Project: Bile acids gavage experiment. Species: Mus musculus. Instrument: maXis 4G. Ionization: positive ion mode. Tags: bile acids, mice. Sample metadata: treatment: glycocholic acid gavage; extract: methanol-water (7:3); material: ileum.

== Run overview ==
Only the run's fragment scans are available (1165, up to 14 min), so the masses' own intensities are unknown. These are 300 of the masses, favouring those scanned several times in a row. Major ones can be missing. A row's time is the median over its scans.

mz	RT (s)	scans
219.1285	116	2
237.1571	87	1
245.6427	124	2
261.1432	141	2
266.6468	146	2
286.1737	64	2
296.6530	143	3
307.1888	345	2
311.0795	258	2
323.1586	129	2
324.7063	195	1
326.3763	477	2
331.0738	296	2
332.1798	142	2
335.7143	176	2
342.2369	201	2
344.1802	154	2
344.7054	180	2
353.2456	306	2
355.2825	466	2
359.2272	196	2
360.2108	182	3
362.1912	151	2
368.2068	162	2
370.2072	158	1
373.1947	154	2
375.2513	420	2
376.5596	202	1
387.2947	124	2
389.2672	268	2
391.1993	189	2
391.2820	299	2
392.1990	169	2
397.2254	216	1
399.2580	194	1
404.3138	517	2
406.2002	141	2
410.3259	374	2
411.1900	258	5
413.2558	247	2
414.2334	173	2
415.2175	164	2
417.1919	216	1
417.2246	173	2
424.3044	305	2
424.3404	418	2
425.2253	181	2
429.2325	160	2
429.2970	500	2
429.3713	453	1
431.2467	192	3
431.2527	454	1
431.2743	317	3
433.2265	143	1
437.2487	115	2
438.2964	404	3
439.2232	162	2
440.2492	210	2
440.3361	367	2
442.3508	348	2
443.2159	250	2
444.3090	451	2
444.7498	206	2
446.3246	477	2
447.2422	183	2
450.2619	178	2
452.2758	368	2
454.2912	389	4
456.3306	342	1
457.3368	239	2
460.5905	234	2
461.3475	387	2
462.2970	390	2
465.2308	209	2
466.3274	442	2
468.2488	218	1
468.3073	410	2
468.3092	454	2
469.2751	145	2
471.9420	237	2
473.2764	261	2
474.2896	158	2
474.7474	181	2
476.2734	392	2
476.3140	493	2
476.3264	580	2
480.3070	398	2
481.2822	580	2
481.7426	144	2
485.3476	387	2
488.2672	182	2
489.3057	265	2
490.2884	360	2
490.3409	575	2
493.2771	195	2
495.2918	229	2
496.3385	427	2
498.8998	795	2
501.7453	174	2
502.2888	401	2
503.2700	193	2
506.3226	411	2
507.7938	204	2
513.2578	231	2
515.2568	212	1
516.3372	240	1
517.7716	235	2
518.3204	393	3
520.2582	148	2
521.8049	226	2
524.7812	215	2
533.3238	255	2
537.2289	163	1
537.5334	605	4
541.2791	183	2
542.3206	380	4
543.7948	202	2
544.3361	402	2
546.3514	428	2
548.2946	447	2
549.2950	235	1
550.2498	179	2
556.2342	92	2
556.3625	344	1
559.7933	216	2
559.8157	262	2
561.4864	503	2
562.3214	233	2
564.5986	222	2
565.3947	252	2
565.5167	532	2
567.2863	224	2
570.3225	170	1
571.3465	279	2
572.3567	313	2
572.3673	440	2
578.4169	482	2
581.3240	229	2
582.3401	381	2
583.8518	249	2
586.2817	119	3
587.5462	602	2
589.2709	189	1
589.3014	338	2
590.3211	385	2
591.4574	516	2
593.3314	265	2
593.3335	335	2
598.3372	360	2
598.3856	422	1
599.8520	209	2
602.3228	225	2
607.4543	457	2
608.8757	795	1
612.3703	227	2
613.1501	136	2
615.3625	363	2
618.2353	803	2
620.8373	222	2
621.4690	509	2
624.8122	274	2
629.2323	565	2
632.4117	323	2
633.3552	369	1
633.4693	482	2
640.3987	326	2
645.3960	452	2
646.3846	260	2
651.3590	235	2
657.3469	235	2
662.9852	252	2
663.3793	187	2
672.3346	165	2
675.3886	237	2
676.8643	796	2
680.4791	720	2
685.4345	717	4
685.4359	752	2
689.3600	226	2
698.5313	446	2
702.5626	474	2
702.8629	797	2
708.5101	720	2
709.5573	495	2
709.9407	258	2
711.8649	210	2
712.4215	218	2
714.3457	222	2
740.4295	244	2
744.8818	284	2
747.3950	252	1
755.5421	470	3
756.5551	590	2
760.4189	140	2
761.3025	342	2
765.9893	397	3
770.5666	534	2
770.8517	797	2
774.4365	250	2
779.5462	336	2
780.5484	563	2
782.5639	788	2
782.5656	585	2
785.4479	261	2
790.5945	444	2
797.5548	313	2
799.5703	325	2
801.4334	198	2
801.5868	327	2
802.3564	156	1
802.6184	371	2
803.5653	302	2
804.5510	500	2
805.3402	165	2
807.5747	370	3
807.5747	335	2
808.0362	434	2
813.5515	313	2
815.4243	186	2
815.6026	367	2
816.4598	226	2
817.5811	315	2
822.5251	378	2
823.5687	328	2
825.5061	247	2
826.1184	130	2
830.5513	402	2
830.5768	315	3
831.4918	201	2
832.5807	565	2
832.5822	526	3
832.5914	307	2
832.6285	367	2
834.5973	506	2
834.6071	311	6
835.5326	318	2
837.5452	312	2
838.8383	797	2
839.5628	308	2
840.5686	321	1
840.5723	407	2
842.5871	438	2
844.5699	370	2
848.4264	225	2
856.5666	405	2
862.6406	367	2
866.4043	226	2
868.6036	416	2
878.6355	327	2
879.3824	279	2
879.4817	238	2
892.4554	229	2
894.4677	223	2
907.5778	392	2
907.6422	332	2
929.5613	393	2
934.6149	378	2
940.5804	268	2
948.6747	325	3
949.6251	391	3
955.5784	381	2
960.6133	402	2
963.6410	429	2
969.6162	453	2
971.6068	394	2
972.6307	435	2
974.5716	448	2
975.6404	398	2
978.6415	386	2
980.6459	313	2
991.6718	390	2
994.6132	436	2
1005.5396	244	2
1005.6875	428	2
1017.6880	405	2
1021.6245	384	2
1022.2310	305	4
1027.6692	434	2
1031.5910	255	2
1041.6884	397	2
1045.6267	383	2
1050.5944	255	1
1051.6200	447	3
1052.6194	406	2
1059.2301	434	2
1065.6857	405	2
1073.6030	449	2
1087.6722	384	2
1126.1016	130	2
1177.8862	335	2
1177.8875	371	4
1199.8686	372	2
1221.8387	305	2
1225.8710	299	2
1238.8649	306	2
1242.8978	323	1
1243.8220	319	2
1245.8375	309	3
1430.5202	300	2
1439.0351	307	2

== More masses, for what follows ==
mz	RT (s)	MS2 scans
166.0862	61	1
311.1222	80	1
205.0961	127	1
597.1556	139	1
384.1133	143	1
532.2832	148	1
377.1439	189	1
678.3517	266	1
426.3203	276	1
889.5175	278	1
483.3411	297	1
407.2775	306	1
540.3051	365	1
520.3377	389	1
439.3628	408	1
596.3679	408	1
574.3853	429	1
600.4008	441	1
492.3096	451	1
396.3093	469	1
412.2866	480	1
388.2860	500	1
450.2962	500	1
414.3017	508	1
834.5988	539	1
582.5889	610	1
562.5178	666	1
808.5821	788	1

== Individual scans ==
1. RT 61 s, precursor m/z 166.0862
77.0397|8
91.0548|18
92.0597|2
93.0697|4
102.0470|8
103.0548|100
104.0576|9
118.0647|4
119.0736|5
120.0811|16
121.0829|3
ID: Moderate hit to Phenylalanine, NC(Cc1ccccc1)C(=O)O; C9H11NO2 as [M+H]+. The formula is firmer than the structure.
Fragment ions: 91.0548: C7H7+; 93.0697: C7H9+; 103.0548: C8H7+; 118.0647: C8H8N+; 120.0811: C8H10N+

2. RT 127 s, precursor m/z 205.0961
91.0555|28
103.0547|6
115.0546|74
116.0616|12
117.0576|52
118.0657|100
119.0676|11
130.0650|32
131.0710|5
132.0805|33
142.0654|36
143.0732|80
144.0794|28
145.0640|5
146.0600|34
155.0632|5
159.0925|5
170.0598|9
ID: C11H12N2O2, seen as [M+H]+. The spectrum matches Tryptophan, NC(Cc1c[nH]c2ccccc12)C(=O)O (MSI level 2).
Fragment ions: 103.0547: C8H7+; 115.0546: C9H7+; 116.0616: C9H8+•; 117.0576: C8H7N+•; 118.0657: C8H8N+; 130.0650: C9H8N+ indolylmethyl (quinolinium); 132.0805: C9H10N+; 142.0654: C10H8N+; 143.0732: C10H9N+•; 145.0640: C10H9O+; 146.0600: C9H8NO+; 159.0925: C10H11N2+ tryptophan immonium; 170.0598: C11H8NO+

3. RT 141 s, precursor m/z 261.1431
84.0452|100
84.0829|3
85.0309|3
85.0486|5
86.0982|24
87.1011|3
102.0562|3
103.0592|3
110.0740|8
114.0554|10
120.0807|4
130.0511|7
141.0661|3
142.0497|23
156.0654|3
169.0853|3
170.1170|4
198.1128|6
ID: Likely gamma-Glutamylleucine, CC(C)CC(NC(=O)CCC(N)C(=O)O)C(=O)O or a close isomer (C11H20N2O5, [M+H]+). (p = 0.87).
Possible structures for C11H20N2O5 [M+H]+ (probability): gamma-Glutamylleucine, CC(C)CC(NC(=O)CCC(N)C(=O)O)C(=O)O 46%; gamma-Glu-Ile, CCC(C)C(NC(=O)CCC(N)C(=O)O)C(=O)O 5%; CC(C)CC(NC(CCC(N)=O)C(=O)O)C(=O)O 4%; Glu-Leu, CC(C)CC(NC(=O)C(N)CCC(=O)O)C(=O)O 3%; none of these 42%
Fragment ions: 84.0452: C4H6NO+; 114.0554: C5H8NO2+; 120.0807: C8H10N+; 142.0497: C6H8NO3+; 170.1170: C9H16NO2+; 198.1128: C10H16NO3+

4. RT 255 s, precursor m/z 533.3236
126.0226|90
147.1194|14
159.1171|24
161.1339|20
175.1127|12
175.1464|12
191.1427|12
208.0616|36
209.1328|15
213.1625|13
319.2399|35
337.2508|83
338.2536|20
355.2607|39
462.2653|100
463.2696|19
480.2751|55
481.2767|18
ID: [M+NH4]+ of C26H45NO7S; best candidate, uncertain: taurohyocholic acid, CC(CCC(=O)NCCS(=O)(=O)O)C1CCC2C3C(O)C(O)C4CC(O)CCC4(C)C3CCC12C. (p = 0.67).
Possible structures for C26H45NO7S [M+NH4]+ (probability): taurohyocholic acid, CC(CCC(=O)NCCS(=O)(=O)O)C1CCC2C3C(O)C(O)C4CC(O)CCC4(C)C3CCC12C 67%; CC(CCC(=O)NCCS(=O)(=O)O)C1CCC2C3(O)CCC4CC(O)CCC4(C)C3CC(O)C12C 5%; none of these 28%
Fragment ions: 126.0226: C2H8NO3S+; 147.1194: C8H19S+; 159.1171: C12H15+; 175.1127: C12H15O+; 191.1427: C13H19O+; 208.0616: C10H10NO4+; 213.1625: C16H21+; 462.2653: C26H40NO4S+; 480.2751: C26H42NO5S+

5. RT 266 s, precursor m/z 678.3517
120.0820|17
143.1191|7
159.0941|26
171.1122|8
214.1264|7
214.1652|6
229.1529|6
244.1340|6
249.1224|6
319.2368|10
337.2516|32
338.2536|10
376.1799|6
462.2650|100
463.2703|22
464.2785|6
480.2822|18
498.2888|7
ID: [M+H]+ of C32H55NO12S; a weak lead is CC(CCC(=O)NCCS(=O)(=O)O)C1CCC2C3C(O)CC4CC(OC5OC(CO)C(O)C(O)C5O)CCC4(C)C3CC(O)C12C or something close to it. (p = 0.51). Class: Steroids and steroid derivatives. A better scan would help confirm this.
Possible structures for C32H55NO12S [M+H]+ (probability): CC(CCC(=O)NCCS(=O)(=O)O)C1CCC2C3C(O)CC4CC(OC5OC(CO)C(O)C(O)C5O)CCC4(C)C3CC(O)C12C 31%; none of these 69%
Fragment ions: 214.1264: C11H20NOS+; 244.1340: C15H18NO2+; 337.2516: C24H33O+; 464.2785: C29H38NO4+; 480.2822: C22H42NO10+; 498.2888: C26H44NO6S+

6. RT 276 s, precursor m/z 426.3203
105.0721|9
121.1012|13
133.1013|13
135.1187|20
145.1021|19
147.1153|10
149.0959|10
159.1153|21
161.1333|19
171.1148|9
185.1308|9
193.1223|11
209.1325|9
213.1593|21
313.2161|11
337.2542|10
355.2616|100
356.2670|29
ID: [M+NH4]+ of C24H40O5: cholic acid, CC(CCC(=O)O)C1CCC2C3C(O)CC4CC(O)CCC4(C)C3CC(O)C12C, or an isomer much like it. (p = 0.93).
Possible structures for C24H40O5 [M+NH4]+ (probability): cholic acid, CC(CCC(=O)O)C1CCC2C3C(O)CC4CC(O)CCC4(C)C3CC(O)C12C 42%; Muricholic acid, CC(CCC(=O)O)C1CCC2C3C(O)C(O)C4CC(O)CCC4(C)C3CCC12C 10%; CC(CCC(=O)O)C1C(O)CC2C3C(O)CC4CCCCC4(C)C3CC(O)C21C 7%; CC(CCC(=O)O)C1CC(O)C2C3CCC4CC(O)CCC4(C)C3C(O)CC12C 5%; 1,3,12-Trihydroxycholan-24-oic acid, CC(CCC(=O)O)C1CCC2C3CCC4CC(O)CC(O)C4(C)C3CC(O)C12C 4%; none of these 32%
Fragment ions: 121.1012: C9H13+; 133.1013: C10H13+; 145.1021: C11H13+; 149.0959: C10H13O+; 161.1333: C12H17+; 193.1223: C12H17O2+; 209.1325: C16H17+; 313.2161: C21H29O2+; 337.2542: C24H33O+; 355.2616: C24H35O2+

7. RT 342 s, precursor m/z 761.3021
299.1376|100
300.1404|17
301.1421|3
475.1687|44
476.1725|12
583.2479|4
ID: [M+H]+ of C39H44N4O12; a weak lead is Bilirubin glucuronide, C=CC1=C(C)C(=Cc2[nH]c(Cc3[nH]c(C=C4NC(=O)C(C)=C4C=C)c(C)c3CCC(=O)O)c(CCC(=O)OC3OC(C(=O)O)C(O)C(O)C3O)c2C)NC1=O or something close to it. (p = 0.53).
Possible structures for C39H44N4O12 [M+H]+ (probability): Bilirubin glucuronide, C=CC1=C(C)C(=Cc2[nH]c(Cc3[nH]c(C=C4NC(=O)C(C)=C4C=C)c(C)c3CCC(=O)O)c(CCC(=O)OC3OC(C(=O)O)C(O)C(O)C3O)c2C)NC1=O 23%; mono(glucosyluronic acid)bilirubin, C=CC1=C(C)C(=Cc2[nH]c(Cc3[nH]c(C=C4NC(=O)C(C)=C4C=C)c(C)c3CCC(=O)OC3OC(C(=O)O)C(O)C(O)C3O)c(CCC(=O)O)c2C)NC1=O 21%; C=CC1=C(C)C(=Cc2[nH]c(Cc3[nH]c(C=C4NC(=O)C(C)=C4C=C)c(C)c3CCC(=O)O)c(CCC(=O)OC3C(O)C(O)OC(C(=O)O)C3O)c2C)NC1=O 3%; C=CC1=C(C)C(=Cc2[nH]c(Cc3[nH]c(C=C4NC(=O)C(C)=C4C=C)c(C)c3CCC(=O)O)c(CCC(=O)OC3C(O)OC(C(=O)O)C(O)C3O)c2C)NC1=O 3%; none of these 50%
Fragment ions: 299.1376: C17H19N2O3+

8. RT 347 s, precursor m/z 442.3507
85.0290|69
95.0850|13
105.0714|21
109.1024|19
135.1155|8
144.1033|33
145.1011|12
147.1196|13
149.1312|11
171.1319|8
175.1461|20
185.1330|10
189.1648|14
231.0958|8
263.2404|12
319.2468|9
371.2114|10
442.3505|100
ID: Level 3: CAR 18:1;O | C25H47NO5 | [M+H]+.
Fragment ions: 85.0290: C4H5O2+; 95.0850: C7H11+; 145.1011: C11H13+; 185.1330: C14H17+; 189.1648: C14H21+; 319.2468: C17H35O5+; 442.3505: C25H48NO5+ precursor

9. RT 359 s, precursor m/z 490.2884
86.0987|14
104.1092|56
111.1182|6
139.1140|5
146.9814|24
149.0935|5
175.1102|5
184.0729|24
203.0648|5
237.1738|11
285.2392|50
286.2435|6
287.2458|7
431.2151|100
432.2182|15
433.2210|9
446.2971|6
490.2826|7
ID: Probably LPC 14:0, C22H46NO7P, as [M+Na]+. Another ion of the same compound would help confirm this. (p = 0.81).
Fragment ions: 146.9814: C2H5NaO4P+; 149.0935: C8H14NaO+; 431.2151: C19H37NaO7P+

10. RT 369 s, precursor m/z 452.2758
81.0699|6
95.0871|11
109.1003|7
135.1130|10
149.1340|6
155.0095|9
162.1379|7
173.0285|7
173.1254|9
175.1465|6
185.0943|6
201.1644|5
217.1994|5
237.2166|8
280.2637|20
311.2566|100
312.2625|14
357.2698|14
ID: [M+H]+ of LPE 16:1, C21H42NO7P (rule-based lipid annotation).
Fragment ions: 81.0699: C6H9+; 109.1003: C8H13+; 155.0095: C3H8O5P+; 185.0943: C6H18O4P+; 201.1644: C15H21+; 280.2637: C18H34NO+; 311.2566: C19H35O3+

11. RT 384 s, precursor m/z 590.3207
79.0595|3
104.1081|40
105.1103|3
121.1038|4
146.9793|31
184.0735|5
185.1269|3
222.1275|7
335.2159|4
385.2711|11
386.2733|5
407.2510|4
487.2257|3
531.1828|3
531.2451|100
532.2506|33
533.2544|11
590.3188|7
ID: Tentatively the lipid LPC 22:6 (C30H50NO7P, [M+Na]+). (p = 0.62).
Fragment ions: 222.1275: C16H16N+; 531.2451: C27H41NaO7P+; 590.3188: C30H50NNaO7P+ precursor

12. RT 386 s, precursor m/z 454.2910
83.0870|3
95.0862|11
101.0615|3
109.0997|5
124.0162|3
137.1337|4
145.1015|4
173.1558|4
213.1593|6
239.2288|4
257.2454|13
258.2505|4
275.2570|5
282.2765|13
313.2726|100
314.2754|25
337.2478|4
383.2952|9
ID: lysophosphatidylethanolamine; LPE 16:0; C21H44NO7P; [M+H]+.
Fragment ions: 95.0862: C7H11+; 145.1015: C11H13+; 275.2570: C16H35O3+; 313.2726: C19H37O3+

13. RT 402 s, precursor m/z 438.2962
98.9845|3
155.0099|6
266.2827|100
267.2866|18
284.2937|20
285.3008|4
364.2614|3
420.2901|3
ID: Lipid LPE O-16:1 (C21H44NO6P, [M+H]+), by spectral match.
Fragment ions: 98.9845: H4O4P+; 155.0099: C3H8O5P+; 266.2827: C18H36N+; 284.2937: C18H38NO+; 364.2614: C18H39NO4P+

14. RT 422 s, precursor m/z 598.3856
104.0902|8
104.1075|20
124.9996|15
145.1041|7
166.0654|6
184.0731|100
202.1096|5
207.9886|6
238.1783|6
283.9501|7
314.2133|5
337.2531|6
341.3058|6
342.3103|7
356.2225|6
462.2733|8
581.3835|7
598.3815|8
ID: lysophosphatidylcholine; LPC 24:5; C32H56NO7P; [M+H]+.
Fragment ions: 104.1075: C5H14NO+; 124.9996: C2H6O4P+; 166.0654: C12H8N+; 184.0731: C5H15NO4P+; 314.2133: C20H28NO2+; 341.3058: C21H41O3+; 598.3815: C32H57NO7P+ precursor

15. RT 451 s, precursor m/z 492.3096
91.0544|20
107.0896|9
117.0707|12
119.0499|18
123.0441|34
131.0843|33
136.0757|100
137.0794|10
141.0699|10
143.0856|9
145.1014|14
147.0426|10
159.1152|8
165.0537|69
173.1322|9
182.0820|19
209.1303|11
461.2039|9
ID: [M+H]+ of C31H41NO4. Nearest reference: FA 22:6 amide of tyrosine; the fit is partial.
Fragment ions: 91.0544: C7H7+; 117.0707: C9H9+; 119.0499: C8H7O+; 123.0441: C7H7O2+; 136.0757: C8H10NO+; 141.0699: C11H9+; 143.0856: C11H11+; 145.1014: C11H13+; 165.0537: C9H9O3+; 173.1322: C13H17+; 182.0820: C9H12NO3+

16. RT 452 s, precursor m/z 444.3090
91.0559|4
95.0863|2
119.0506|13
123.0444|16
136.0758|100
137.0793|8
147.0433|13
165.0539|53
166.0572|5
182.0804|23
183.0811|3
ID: Lipid FA 18:2 amide of tyrosine (C27H41NO4, [M+H]+), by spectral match.
Fragment ions: 95.0863: C7H11+; 123.0444: C7H7O2+; 136.0758: C8H10NO+; 147.0433: C9H7O2+; 165.0539: C9H9O3+; 182.0804: C9H12NO3+

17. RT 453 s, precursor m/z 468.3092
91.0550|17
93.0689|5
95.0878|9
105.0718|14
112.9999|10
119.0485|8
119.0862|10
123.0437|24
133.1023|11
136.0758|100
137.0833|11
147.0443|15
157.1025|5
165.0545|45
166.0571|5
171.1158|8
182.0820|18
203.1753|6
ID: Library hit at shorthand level: FA 20:4 amide of tyrosine | C29H41NO4 | [M+H]+.
Fragment ions: 91.0550: C7H7+; 93.0689: C7H9+; 119.0485: C8H7O+; 119.0862: C9H11+; 123.0437: C7H7O2+; 136.0758: C8H10NO+; 137.0833: C8H11NO+•; 147.0443: C9H7O2+; 165.0545: C9H9O3+; 171.1158: C13H15+; 182.0820: C9H12NO3+

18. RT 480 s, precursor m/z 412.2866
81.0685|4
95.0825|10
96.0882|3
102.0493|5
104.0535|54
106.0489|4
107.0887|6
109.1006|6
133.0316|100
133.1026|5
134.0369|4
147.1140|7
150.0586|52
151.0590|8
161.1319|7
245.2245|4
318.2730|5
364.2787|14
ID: Tentatively the lipid FA 18:2 amide of methionine (C23H41NO3S, [M+H]+). (p = 0.58).
Fragment ions: 104.0535: C4H10NS+; 109.1006: C8H13+; 133.0316: C5H9O2S+; 150.0586: C5H12NO2S+; 161.1319: C12H17+

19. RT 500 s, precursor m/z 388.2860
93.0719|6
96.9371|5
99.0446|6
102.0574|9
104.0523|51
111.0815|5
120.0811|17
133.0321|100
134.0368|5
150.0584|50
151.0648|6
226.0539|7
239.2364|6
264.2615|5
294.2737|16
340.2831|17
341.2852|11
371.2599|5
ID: Level 3: C21H41NO3S | [M+H]+ | Met-C16:0 or isomer | CCCCCCCCCCCCCCCC(=O)NC(CCSC)C(=O)O Chain isomers are possible.
Fragment ions: 104.0523: C4H10NS+; 133.0321: C5H9O2S+; 150.0584: C5H12NO2S+; 239.2364: C16H31O+; 340.2831: C20H38NO3+

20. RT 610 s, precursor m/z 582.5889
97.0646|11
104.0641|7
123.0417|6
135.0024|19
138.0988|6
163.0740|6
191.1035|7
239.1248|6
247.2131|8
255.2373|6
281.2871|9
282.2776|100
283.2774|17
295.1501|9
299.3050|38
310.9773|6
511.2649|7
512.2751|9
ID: [M+NH4]+ of C36H72N2O2; a weak lead is N-[2-(hexadecanoylamino)ethyl]octadecanamide, CCCCCCCCCCCCCCCCCC(=O)NCCNC(=O)CCCCCCCCCCCCCCC or something close to it. A better scan would help confirm this. (p = 0.65).
Fragment ions: 97.0646: C6H9O+; 282.2776: C18H36NO+; 299.3050: C18H39N2O+

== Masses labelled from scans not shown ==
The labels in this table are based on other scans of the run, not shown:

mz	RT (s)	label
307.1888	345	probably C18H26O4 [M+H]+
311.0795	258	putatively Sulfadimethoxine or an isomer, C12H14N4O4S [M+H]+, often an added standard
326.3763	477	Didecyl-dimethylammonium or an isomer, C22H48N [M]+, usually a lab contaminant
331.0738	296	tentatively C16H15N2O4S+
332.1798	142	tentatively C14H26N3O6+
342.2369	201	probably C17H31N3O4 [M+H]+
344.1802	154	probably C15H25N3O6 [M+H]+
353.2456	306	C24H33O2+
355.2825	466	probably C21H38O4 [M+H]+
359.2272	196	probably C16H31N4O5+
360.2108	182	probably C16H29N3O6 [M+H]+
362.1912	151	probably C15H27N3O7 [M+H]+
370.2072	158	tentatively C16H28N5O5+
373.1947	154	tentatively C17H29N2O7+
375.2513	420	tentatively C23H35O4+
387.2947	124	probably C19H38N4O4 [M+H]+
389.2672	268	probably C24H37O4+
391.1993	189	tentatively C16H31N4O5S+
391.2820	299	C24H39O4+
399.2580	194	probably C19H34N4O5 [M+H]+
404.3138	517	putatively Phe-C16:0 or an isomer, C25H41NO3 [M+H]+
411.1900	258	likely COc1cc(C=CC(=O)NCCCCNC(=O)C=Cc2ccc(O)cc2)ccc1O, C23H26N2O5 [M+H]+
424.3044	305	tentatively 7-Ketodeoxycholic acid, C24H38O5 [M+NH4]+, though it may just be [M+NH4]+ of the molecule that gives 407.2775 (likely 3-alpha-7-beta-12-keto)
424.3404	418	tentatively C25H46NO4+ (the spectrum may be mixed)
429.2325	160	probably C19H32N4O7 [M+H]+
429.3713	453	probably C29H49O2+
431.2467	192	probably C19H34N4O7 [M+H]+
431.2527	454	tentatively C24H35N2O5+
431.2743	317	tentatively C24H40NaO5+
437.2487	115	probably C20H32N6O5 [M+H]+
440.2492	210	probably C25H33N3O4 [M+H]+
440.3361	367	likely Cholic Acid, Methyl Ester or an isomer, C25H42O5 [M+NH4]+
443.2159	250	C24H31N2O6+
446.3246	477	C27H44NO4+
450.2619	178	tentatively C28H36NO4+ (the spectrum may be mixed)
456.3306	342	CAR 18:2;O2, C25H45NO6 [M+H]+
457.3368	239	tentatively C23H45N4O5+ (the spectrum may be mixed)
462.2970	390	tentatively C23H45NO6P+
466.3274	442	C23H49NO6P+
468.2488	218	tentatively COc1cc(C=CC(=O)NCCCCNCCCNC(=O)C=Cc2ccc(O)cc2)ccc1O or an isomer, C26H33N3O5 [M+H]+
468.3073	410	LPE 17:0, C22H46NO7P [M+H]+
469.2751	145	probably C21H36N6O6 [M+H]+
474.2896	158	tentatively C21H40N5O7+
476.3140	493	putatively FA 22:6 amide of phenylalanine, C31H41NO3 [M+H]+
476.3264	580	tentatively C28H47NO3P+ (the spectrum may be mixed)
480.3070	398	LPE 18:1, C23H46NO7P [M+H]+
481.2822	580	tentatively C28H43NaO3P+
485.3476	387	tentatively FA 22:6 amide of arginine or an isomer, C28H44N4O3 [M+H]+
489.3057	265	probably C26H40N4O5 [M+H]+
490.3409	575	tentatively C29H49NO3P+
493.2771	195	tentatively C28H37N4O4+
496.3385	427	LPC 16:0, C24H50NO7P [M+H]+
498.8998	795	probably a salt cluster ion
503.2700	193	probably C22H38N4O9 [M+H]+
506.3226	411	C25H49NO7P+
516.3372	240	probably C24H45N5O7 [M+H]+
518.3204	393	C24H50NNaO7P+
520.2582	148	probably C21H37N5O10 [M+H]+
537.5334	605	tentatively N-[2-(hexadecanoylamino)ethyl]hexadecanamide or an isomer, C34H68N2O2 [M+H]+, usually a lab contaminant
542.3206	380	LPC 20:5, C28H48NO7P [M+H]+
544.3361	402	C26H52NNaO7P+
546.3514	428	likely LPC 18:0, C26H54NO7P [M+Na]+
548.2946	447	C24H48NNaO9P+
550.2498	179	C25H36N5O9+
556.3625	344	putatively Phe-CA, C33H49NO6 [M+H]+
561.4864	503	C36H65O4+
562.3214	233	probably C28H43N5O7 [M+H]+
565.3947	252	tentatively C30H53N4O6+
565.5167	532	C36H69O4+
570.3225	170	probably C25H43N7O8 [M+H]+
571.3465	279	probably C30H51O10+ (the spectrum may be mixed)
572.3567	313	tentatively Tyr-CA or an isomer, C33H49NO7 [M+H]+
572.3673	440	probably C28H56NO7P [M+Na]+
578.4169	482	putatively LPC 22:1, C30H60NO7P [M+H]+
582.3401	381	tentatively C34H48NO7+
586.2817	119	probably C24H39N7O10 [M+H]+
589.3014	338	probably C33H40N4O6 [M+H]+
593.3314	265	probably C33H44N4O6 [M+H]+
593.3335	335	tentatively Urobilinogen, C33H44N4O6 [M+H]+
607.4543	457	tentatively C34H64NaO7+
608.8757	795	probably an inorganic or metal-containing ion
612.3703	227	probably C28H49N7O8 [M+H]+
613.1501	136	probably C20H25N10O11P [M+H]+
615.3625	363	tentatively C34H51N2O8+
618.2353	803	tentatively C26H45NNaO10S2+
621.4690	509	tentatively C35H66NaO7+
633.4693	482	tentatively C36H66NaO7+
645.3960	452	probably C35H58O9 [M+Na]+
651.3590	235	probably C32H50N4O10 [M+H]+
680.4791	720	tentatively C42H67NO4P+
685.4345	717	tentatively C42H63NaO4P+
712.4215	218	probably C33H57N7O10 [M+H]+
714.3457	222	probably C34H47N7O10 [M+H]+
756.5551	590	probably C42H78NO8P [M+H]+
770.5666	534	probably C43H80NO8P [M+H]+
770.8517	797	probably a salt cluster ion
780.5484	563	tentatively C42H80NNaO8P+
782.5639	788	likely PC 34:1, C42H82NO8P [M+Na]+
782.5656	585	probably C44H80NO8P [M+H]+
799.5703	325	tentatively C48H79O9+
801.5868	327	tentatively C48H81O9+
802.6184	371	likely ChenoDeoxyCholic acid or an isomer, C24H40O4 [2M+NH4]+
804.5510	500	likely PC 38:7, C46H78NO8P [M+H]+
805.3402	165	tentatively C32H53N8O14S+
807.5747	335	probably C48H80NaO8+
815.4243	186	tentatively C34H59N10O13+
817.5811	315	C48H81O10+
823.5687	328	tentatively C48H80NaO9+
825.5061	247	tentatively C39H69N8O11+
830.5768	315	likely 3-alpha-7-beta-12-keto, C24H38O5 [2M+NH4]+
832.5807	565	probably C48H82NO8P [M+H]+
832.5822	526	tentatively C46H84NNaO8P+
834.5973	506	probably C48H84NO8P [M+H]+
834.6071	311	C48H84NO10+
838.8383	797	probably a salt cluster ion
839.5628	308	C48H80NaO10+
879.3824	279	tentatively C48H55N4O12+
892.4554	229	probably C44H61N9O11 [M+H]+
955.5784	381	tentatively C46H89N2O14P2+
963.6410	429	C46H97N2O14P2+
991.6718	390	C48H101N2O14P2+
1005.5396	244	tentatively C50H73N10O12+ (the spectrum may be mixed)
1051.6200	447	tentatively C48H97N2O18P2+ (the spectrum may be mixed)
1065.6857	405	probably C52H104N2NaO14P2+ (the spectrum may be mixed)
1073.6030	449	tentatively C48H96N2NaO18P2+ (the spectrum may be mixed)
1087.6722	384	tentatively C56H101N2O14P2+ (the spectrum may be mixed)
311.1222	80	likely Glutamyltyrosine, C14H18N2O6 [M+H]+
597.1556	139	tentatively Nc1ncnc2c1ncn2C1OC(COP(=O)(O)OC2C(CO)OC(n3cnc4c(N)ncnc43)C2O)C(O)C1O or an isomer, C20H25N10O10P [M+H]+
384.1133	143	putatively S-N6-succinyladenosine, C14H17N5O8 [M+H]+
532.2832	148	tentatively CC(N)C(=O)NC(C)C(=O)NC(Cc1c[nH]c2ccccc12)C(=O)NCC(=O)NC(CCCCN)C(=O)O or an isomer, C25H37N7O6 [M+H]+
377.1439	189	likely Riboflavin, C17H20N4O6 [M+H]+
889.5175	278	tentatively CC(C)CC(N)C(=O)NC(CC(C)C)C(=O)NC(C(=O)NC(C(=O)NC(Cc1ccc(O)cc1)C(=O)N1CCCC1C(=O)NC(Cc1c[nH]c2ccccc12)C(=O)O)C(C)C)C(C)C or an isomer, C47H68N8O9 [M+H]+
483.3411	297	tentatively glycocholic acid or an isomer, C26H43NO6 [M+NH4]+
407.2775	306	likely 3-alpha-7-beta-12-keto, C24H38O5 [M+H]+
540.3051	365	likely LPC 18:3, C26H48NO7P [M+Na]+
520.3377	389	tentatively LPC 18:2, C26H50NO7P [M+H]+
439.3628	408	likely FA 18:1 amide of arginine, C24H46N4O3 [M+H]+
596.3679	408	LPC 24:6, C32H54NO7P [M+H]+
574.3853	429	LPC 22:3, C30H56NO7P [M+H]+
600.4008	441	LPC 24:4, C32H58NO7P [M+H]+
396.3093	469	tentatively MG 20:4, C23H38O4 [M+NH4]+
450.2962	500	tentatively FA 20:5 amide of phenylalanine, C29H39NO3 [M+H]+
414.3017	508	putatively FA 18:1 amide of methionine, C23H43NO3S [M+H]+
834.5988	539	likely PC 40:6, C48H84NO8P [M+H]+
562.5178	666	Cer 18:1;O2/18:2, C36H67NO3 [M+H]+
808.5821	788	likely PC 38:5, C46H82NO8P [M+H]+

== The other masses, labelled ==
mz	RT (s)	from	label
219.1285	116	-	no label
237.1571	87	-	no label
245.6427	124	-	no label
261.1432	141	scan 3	likely gamma-Glutamylleucine or an isomer, C11H20N2O5 [M+H]+
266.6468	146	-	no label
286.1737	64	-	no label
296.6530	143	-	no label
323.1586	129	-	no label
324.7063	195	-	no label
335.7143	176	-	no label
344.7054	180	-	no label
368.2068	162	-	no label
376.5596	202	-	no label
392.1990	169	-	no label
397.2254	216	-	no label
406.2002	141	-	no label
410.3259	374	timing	probably [M+NH4]+ of the molecule that gives 802.6184 (likely ChenoDeoxyCholic acid or an isomer)
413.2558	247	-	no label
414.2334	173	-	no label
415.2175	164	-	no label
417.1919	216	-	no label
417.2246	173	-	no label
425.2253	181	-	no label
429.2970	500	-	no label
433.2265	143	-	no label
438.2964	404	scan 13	putatively LPE O-16:1, C21H44NO6P [M+H]+
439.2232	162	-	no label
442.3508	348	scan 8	CAR 18:1;O, C25H47NO5 [M+H]+
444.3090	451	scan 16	putatively FA 18:2 amide of tyrosine, C27H41NO4 [M+H]+
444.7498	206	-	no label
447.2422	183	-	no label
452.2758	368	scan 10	LPE 16:1, C21H42NO7P [M+H]+
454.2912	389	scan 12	LPE 16:0, C21H44NO7P [M+H]+
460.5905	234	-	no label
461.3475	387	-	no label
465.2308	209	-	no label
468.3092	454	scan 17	putatively FA 20:4 amide of tyrosine, C29H41NO4 [M+H]+
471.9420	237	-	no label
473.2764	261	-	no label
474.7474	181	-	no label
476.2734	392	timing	probably [M+Na]+ of the molecule that gives 454.2912 (LPE 16:0)
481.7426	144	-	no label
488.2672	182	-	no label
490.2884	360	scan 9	likely LPC 14:0, C22H46NO7P [M+Na]+
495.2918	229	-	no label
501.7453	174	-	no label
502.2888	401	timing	probably [M+Na]+ of the molecule that gives 480.3070 (LPE 18:1)
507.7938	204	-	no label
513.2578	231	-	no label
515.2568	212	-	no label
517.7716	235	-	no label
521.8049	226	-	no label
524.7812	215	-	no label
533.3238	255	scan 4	tentatively taurohyocholic acid, C26H45NO7S [M+NH4]+
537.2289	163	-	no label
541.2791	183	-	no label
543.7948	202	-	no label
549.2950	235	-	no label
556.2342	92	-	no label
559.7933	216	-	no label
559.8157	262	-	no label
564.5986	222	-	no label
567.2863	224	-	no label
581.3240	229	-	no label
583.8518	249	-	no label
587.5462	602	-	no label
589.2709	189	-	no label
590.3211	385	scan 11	tentatively LPC 22:6, C30H50NO7P [M+Na]+
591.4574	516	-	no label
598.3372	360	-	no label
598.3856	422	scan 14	LPC 24:5, C32H56NO7P [M+H]+
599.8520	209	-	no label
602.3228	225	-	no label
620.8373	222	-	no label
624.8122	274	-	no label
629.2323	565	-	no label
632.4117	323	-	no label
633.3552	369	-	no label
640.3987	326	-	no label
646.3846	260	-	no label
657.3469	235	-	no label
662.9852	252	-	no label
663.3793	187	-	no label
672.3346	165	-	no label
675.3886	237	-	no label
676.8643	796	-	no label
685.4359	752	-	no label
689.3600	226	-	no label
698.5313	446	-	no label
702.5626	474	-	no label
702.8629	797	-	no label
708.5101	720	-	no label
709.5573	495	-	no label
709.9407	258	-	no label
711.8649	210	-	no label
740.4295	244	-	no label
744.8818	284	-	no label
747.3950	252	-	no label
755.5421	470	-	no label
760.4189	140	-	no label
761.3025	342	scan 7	tentatively Bilirubin glucuronide or an isomer, C39H44N4O12 [M+H]+
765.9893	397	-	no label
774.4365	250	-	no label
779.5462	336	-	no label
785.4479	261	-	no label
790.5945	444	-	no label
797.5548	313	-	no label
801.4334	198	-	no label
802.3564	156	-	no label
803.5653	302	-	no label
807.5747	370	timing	probably [2M+Na]+ of the molecule that gives 802.6184 (likely ChenoDeoxyCholic acid or an isomer)
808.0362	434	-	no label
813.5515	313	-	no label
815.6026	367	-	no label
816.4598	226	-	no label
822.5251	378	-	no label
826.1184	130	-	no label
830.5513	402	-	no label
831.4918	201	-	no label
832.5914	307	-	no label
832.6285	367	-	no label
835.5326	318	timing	probably [2M+Na]+ of the molecule that gives 830.5768 (likely 3-alpha-7-beta-12-keto)
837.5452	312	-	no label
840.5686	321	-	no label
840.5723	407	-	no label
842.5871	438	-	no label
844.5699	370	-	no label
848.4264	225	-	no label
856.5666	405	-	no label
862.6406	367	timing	probably [2M+NH4]+ of the molecule that gives 440.3361 (likely Cholic Acid, Methyl Ester or an isomer)
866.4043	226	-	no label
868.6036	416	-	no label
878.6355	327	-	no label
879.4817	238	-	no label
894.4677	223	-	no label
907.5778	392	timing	probably [2M+H]+ of the molecule that gives 454.2912 (LPE 16:0)
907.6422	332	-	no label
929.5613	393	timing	probably [2M+Na]+ of the molecule that gives 454.2912 (LPE 16:0)
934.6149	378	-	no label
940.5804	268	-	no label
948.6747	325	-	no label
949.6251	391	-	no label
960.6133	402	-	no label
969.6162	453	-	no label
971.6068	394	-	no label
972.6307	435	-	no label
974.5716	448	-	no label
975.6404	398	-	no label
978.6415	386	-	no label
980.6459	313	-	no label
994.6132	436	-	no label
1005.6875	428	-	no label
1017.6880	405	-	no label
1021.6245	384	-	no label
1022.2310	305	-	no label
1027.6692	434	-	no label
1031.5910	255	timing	probably [2M+H]+ of the molecule that gives 533.3238 (tentatively taurohyocholic acid)
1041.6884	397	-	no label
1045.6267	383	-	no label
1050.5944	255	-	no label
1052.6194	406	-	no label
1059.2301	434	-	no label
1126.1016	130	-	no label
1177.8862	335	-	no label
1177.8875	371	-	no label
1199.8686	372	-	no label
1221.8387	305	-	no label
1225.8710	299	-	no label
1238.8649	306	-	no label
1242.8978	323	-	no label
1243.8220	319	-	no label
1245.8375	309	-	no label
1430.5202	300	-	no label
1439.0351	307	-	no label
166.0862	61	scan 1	tentatively Phenylalanine or an isomer, C9H11NO2 [M+H]+
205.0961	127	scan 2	putatively Tryptophan, C11H12N2O2 [M+H]+
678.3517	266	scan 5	tentatively CC(CCC(=O)NCCS(=O)(=O)O)C1CCC2C3C(O)CC4CC(OC5OC(CO)C(O)C(O)C5O)CCC4(C)C3CC(O)C12C or an isomer, C32H55NO12S [M+H]+
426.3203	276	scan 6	cholic acid or an isomer, C24H40O5 [M+NH4]+
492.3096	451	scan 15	tentatively FA 22:6 amide of tyrosine or an isomer, C31H41NO4 [M+H]+
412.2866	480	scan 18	tentatively FA 18:2 amide of methionine, C23H41NO3S [M+H]+
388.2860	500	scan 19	tentatively Met-C16:0 or an isomer, C21H41NO3S [M+H]+
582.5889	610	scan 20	tentatively N-[2-(hexadecanoylamino)ethyl]octadecanamide or an isomer, C36H72N2O2 [M+NH4]+, usually a lab contaminant

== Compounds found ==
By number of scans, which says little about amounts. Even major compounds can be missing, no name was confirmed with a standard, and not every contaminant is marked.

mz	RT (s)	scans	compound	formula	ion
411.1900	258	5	likely COc1cc(C=CC(=O)NCCCCNC(=O)C=Cc2ccc(O)cc2)ccc1O	C23H26N2O5	[M+H]+
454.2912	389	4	LPE 16:0	C21H44NO7P	[M+H]+
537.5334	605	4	tentatively N-[2-(hexadecanoylamino)ethyl]hexadecanamide or an isomer, usually a lab contaminant	C34H68N2O2	[M+H]+
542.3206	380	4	LPC 20:5	C28H48NO7P	[M+H]+
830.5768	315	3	likely 3-alpha-7-beta-12-keto	C24H38O5	[2M+NH4]+
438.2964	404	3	putatively LPE O-16:1	C21H44NO6P	[M+H]+
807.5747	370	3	likely ChenoDeoxyCholic acid or an isomer	C24H40O4	probably [2M+Na]+
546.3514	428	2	likely LPC 18:0	C26H54NO7P	[M+Na]+
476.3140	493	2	putatively FA 22:6 amide of phenylalanine	C31H41NO3	[M+H]+
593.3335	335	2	tentatively Urobilinogen	C33H44N4O6	[M+H]+
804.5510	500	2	likely PC 38:7	C46H78NO8P	[M+H]+
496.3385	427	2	LPC 16:0	C24H50NO7P	[M+H]+
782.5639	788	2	likely PC 34:1	C42H82NO8P	[M+Na]+
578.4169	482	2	putatively LPC 22:1	C30H60NO7P	[M+H]+
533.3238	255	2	tentatively taurohyocholic acid	C26H45NO7S	[M+NH4]+
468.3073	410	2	LPE 17:0	C22H46NO7P	[M+H]+
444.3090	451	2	putatively FA 18:2 amide of tyrosine	C27H41NO4	[M+H]+
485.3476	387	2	tentatively FA 22:6 amide of arginine or an isomer	C28H44N4O3	[M+H]+
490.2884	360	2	likely LPC 14:0	C22H46NO7P	[M+Na]+
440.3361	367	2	likely Cholic Acid, Methyl Ester or an isomer	C25H42O5	[M+NH4]+
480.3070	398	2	LPE 18:1	C23H46NO7P	[M+H]+
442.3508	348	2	CAR 18:1;O	C25H47NO5	[M+H]+
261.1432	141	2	likely gamma-Glutamylleucine or an isomer	C11H20N2O5	[M+H]+
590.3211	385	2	tentatively LPC 22:6	C30H50NO7P	[M+Na]+
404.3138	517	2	putatively Phe-C16:0 or an isomer	C25H41NO3	[M+H]+
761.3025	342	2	tentatively Bilirubin glucuronide or an isomer	C39H44N4O12	[M+H]+
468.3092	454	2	putatively FA 20:4 amide of tyrosine	C29H41NO4	[M+H]+
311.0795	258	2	putatively Sulfadimethoxine or an isomer, often an added standard	C12H14N4O4S	[M+H]+
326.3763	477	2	Didecyl-dimethylammonium or an isomer, usually a lab contaminant	C22H48N	[M]+
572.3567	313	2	tentatively Tyr-CA or an isomer	C33H49NO7	[M+H]+
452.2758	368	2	LPE 16:1	C21H42NO7P	[M+H]+
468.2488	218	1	tentatively COc1cc(C=CC(=O)NCCCCNCCCNC(=O)C=Cc2ccc(O)cc2)ccc1O or an isomer	C26H33N3O5	[M+H]+
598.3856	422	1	LPC 24:5	C32H56NO7P	[M+H]+
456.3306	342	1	CAR 18:2;O2	C25H45NO6	[M+H]+
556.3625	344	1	putatively Phe-CA	C33H49NO6	[M+H]+
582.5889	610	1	tentatively N-[2-(hexadecanoylamino)ethyl]octadecanamide or an isomer, usually a lab contaminant	C36H72N2O2	[M+NH4]+
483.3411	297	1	tentatively glycocholic acid or an isomer	C26H43NO6	[M+NH4]+
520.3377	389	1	tentatively LPC 18:2	C26H50NO7P	[M+H]+
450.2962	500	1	tentatively FA 20:5 amide of phenylalanine	C29H39NO3	[M+H]+
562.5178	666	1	Cer 18:1;O2/18:2	C36H67NO3	[M+H]+
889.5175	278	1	tentatively CC(C)CC(N)C(=O)NC(CC(C)C)C(=O)NC(C(=O)NC(C(=O)NC(Cc1ccc(O)cc1)C(=O)N1CCCC1C(=O)NC(Cc1c[nH]c2ccccc12)C(=O)O)C(C)C)C(C)C or an isomer	C47H68N8O9	[M+H]+
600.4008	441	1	LPC 24:4	C32H58NO7P	[M+H]+
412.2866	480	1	tentatively FA 18:2 amide of methionine	C23H41NO3S	[M+H]+
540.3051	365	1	likely LPC 18:3	C26H48NO7P	[M+Na]+
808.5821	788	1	likely PC 38:5	C46H82NO8P	[M+H]+
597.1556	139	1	tentatively Nc1ncnc2c1ncn2C1OC(COP(=O)(O)OC2C(CO)OC(n3cnc4c(N)ncnc43)C2O)C(O)C1O or an isomer	C20H25N10O10P	[M+H]+
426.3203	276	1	cholic acid or an isomer	C24H40O5	[M+NH4]+
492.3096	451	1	tentatively FA 22:6 amide of tyrosine or an isomer	C31H41NO4	[M+H]+
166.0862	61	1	tentatively Phenylalanine or an isomer	C9H11NO2	[M+H]+
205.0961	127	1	putatively Tryptophan	C11H12N2O2	[M+H]+
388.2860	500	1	tentatively Met-C16:0 or an isomer	C21H41NO3S	[M+H]+
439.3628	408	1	likely FA 18:1 amide of arginine	C24H46N4O3	[M+H]+
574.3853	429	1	LPC 22:3	C30H56NO7P	[M+H]+
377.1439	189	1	likely Riboflavin	C17H20N4O6	[M+H]+
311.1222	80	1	likely Glutamyltyrosine	C14H18N2O6	[M+H]+
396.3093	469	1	tentatively MG 20:4	C23H38O4	[M+NH4]+
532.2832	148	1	tentatively CC(N)C(=O)NC(C)C(=O)NC(Cc1c[nH]c2ccccc12)C(=O)NCC(=O)NC(CCCCN)C(=O)O or an isomer	C25H37N7O6	[M+H]+
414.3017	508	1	putatively FA 18:1 amide of methionine	C23H43NO3S	[M+H]+
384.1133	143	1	putatively S-N6-succinyladenosine	C14H17N5O8	[M+H]+
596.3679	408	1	LPC 24:6	C32H54NO7P	[M+H]+
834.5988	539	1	likely PC 40:6	C48H84NO8P	[M+H]+
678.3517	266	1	tentatively CC(CCC(=O)NCCS(=O)(=O)O)C1CCC2C3C(O)CC4CC(OC5OC(CO)C(O)C(O)C5O)CCC4(C)C3CC(O)C12C or an isomer	C32H55NO12S	[M+H]+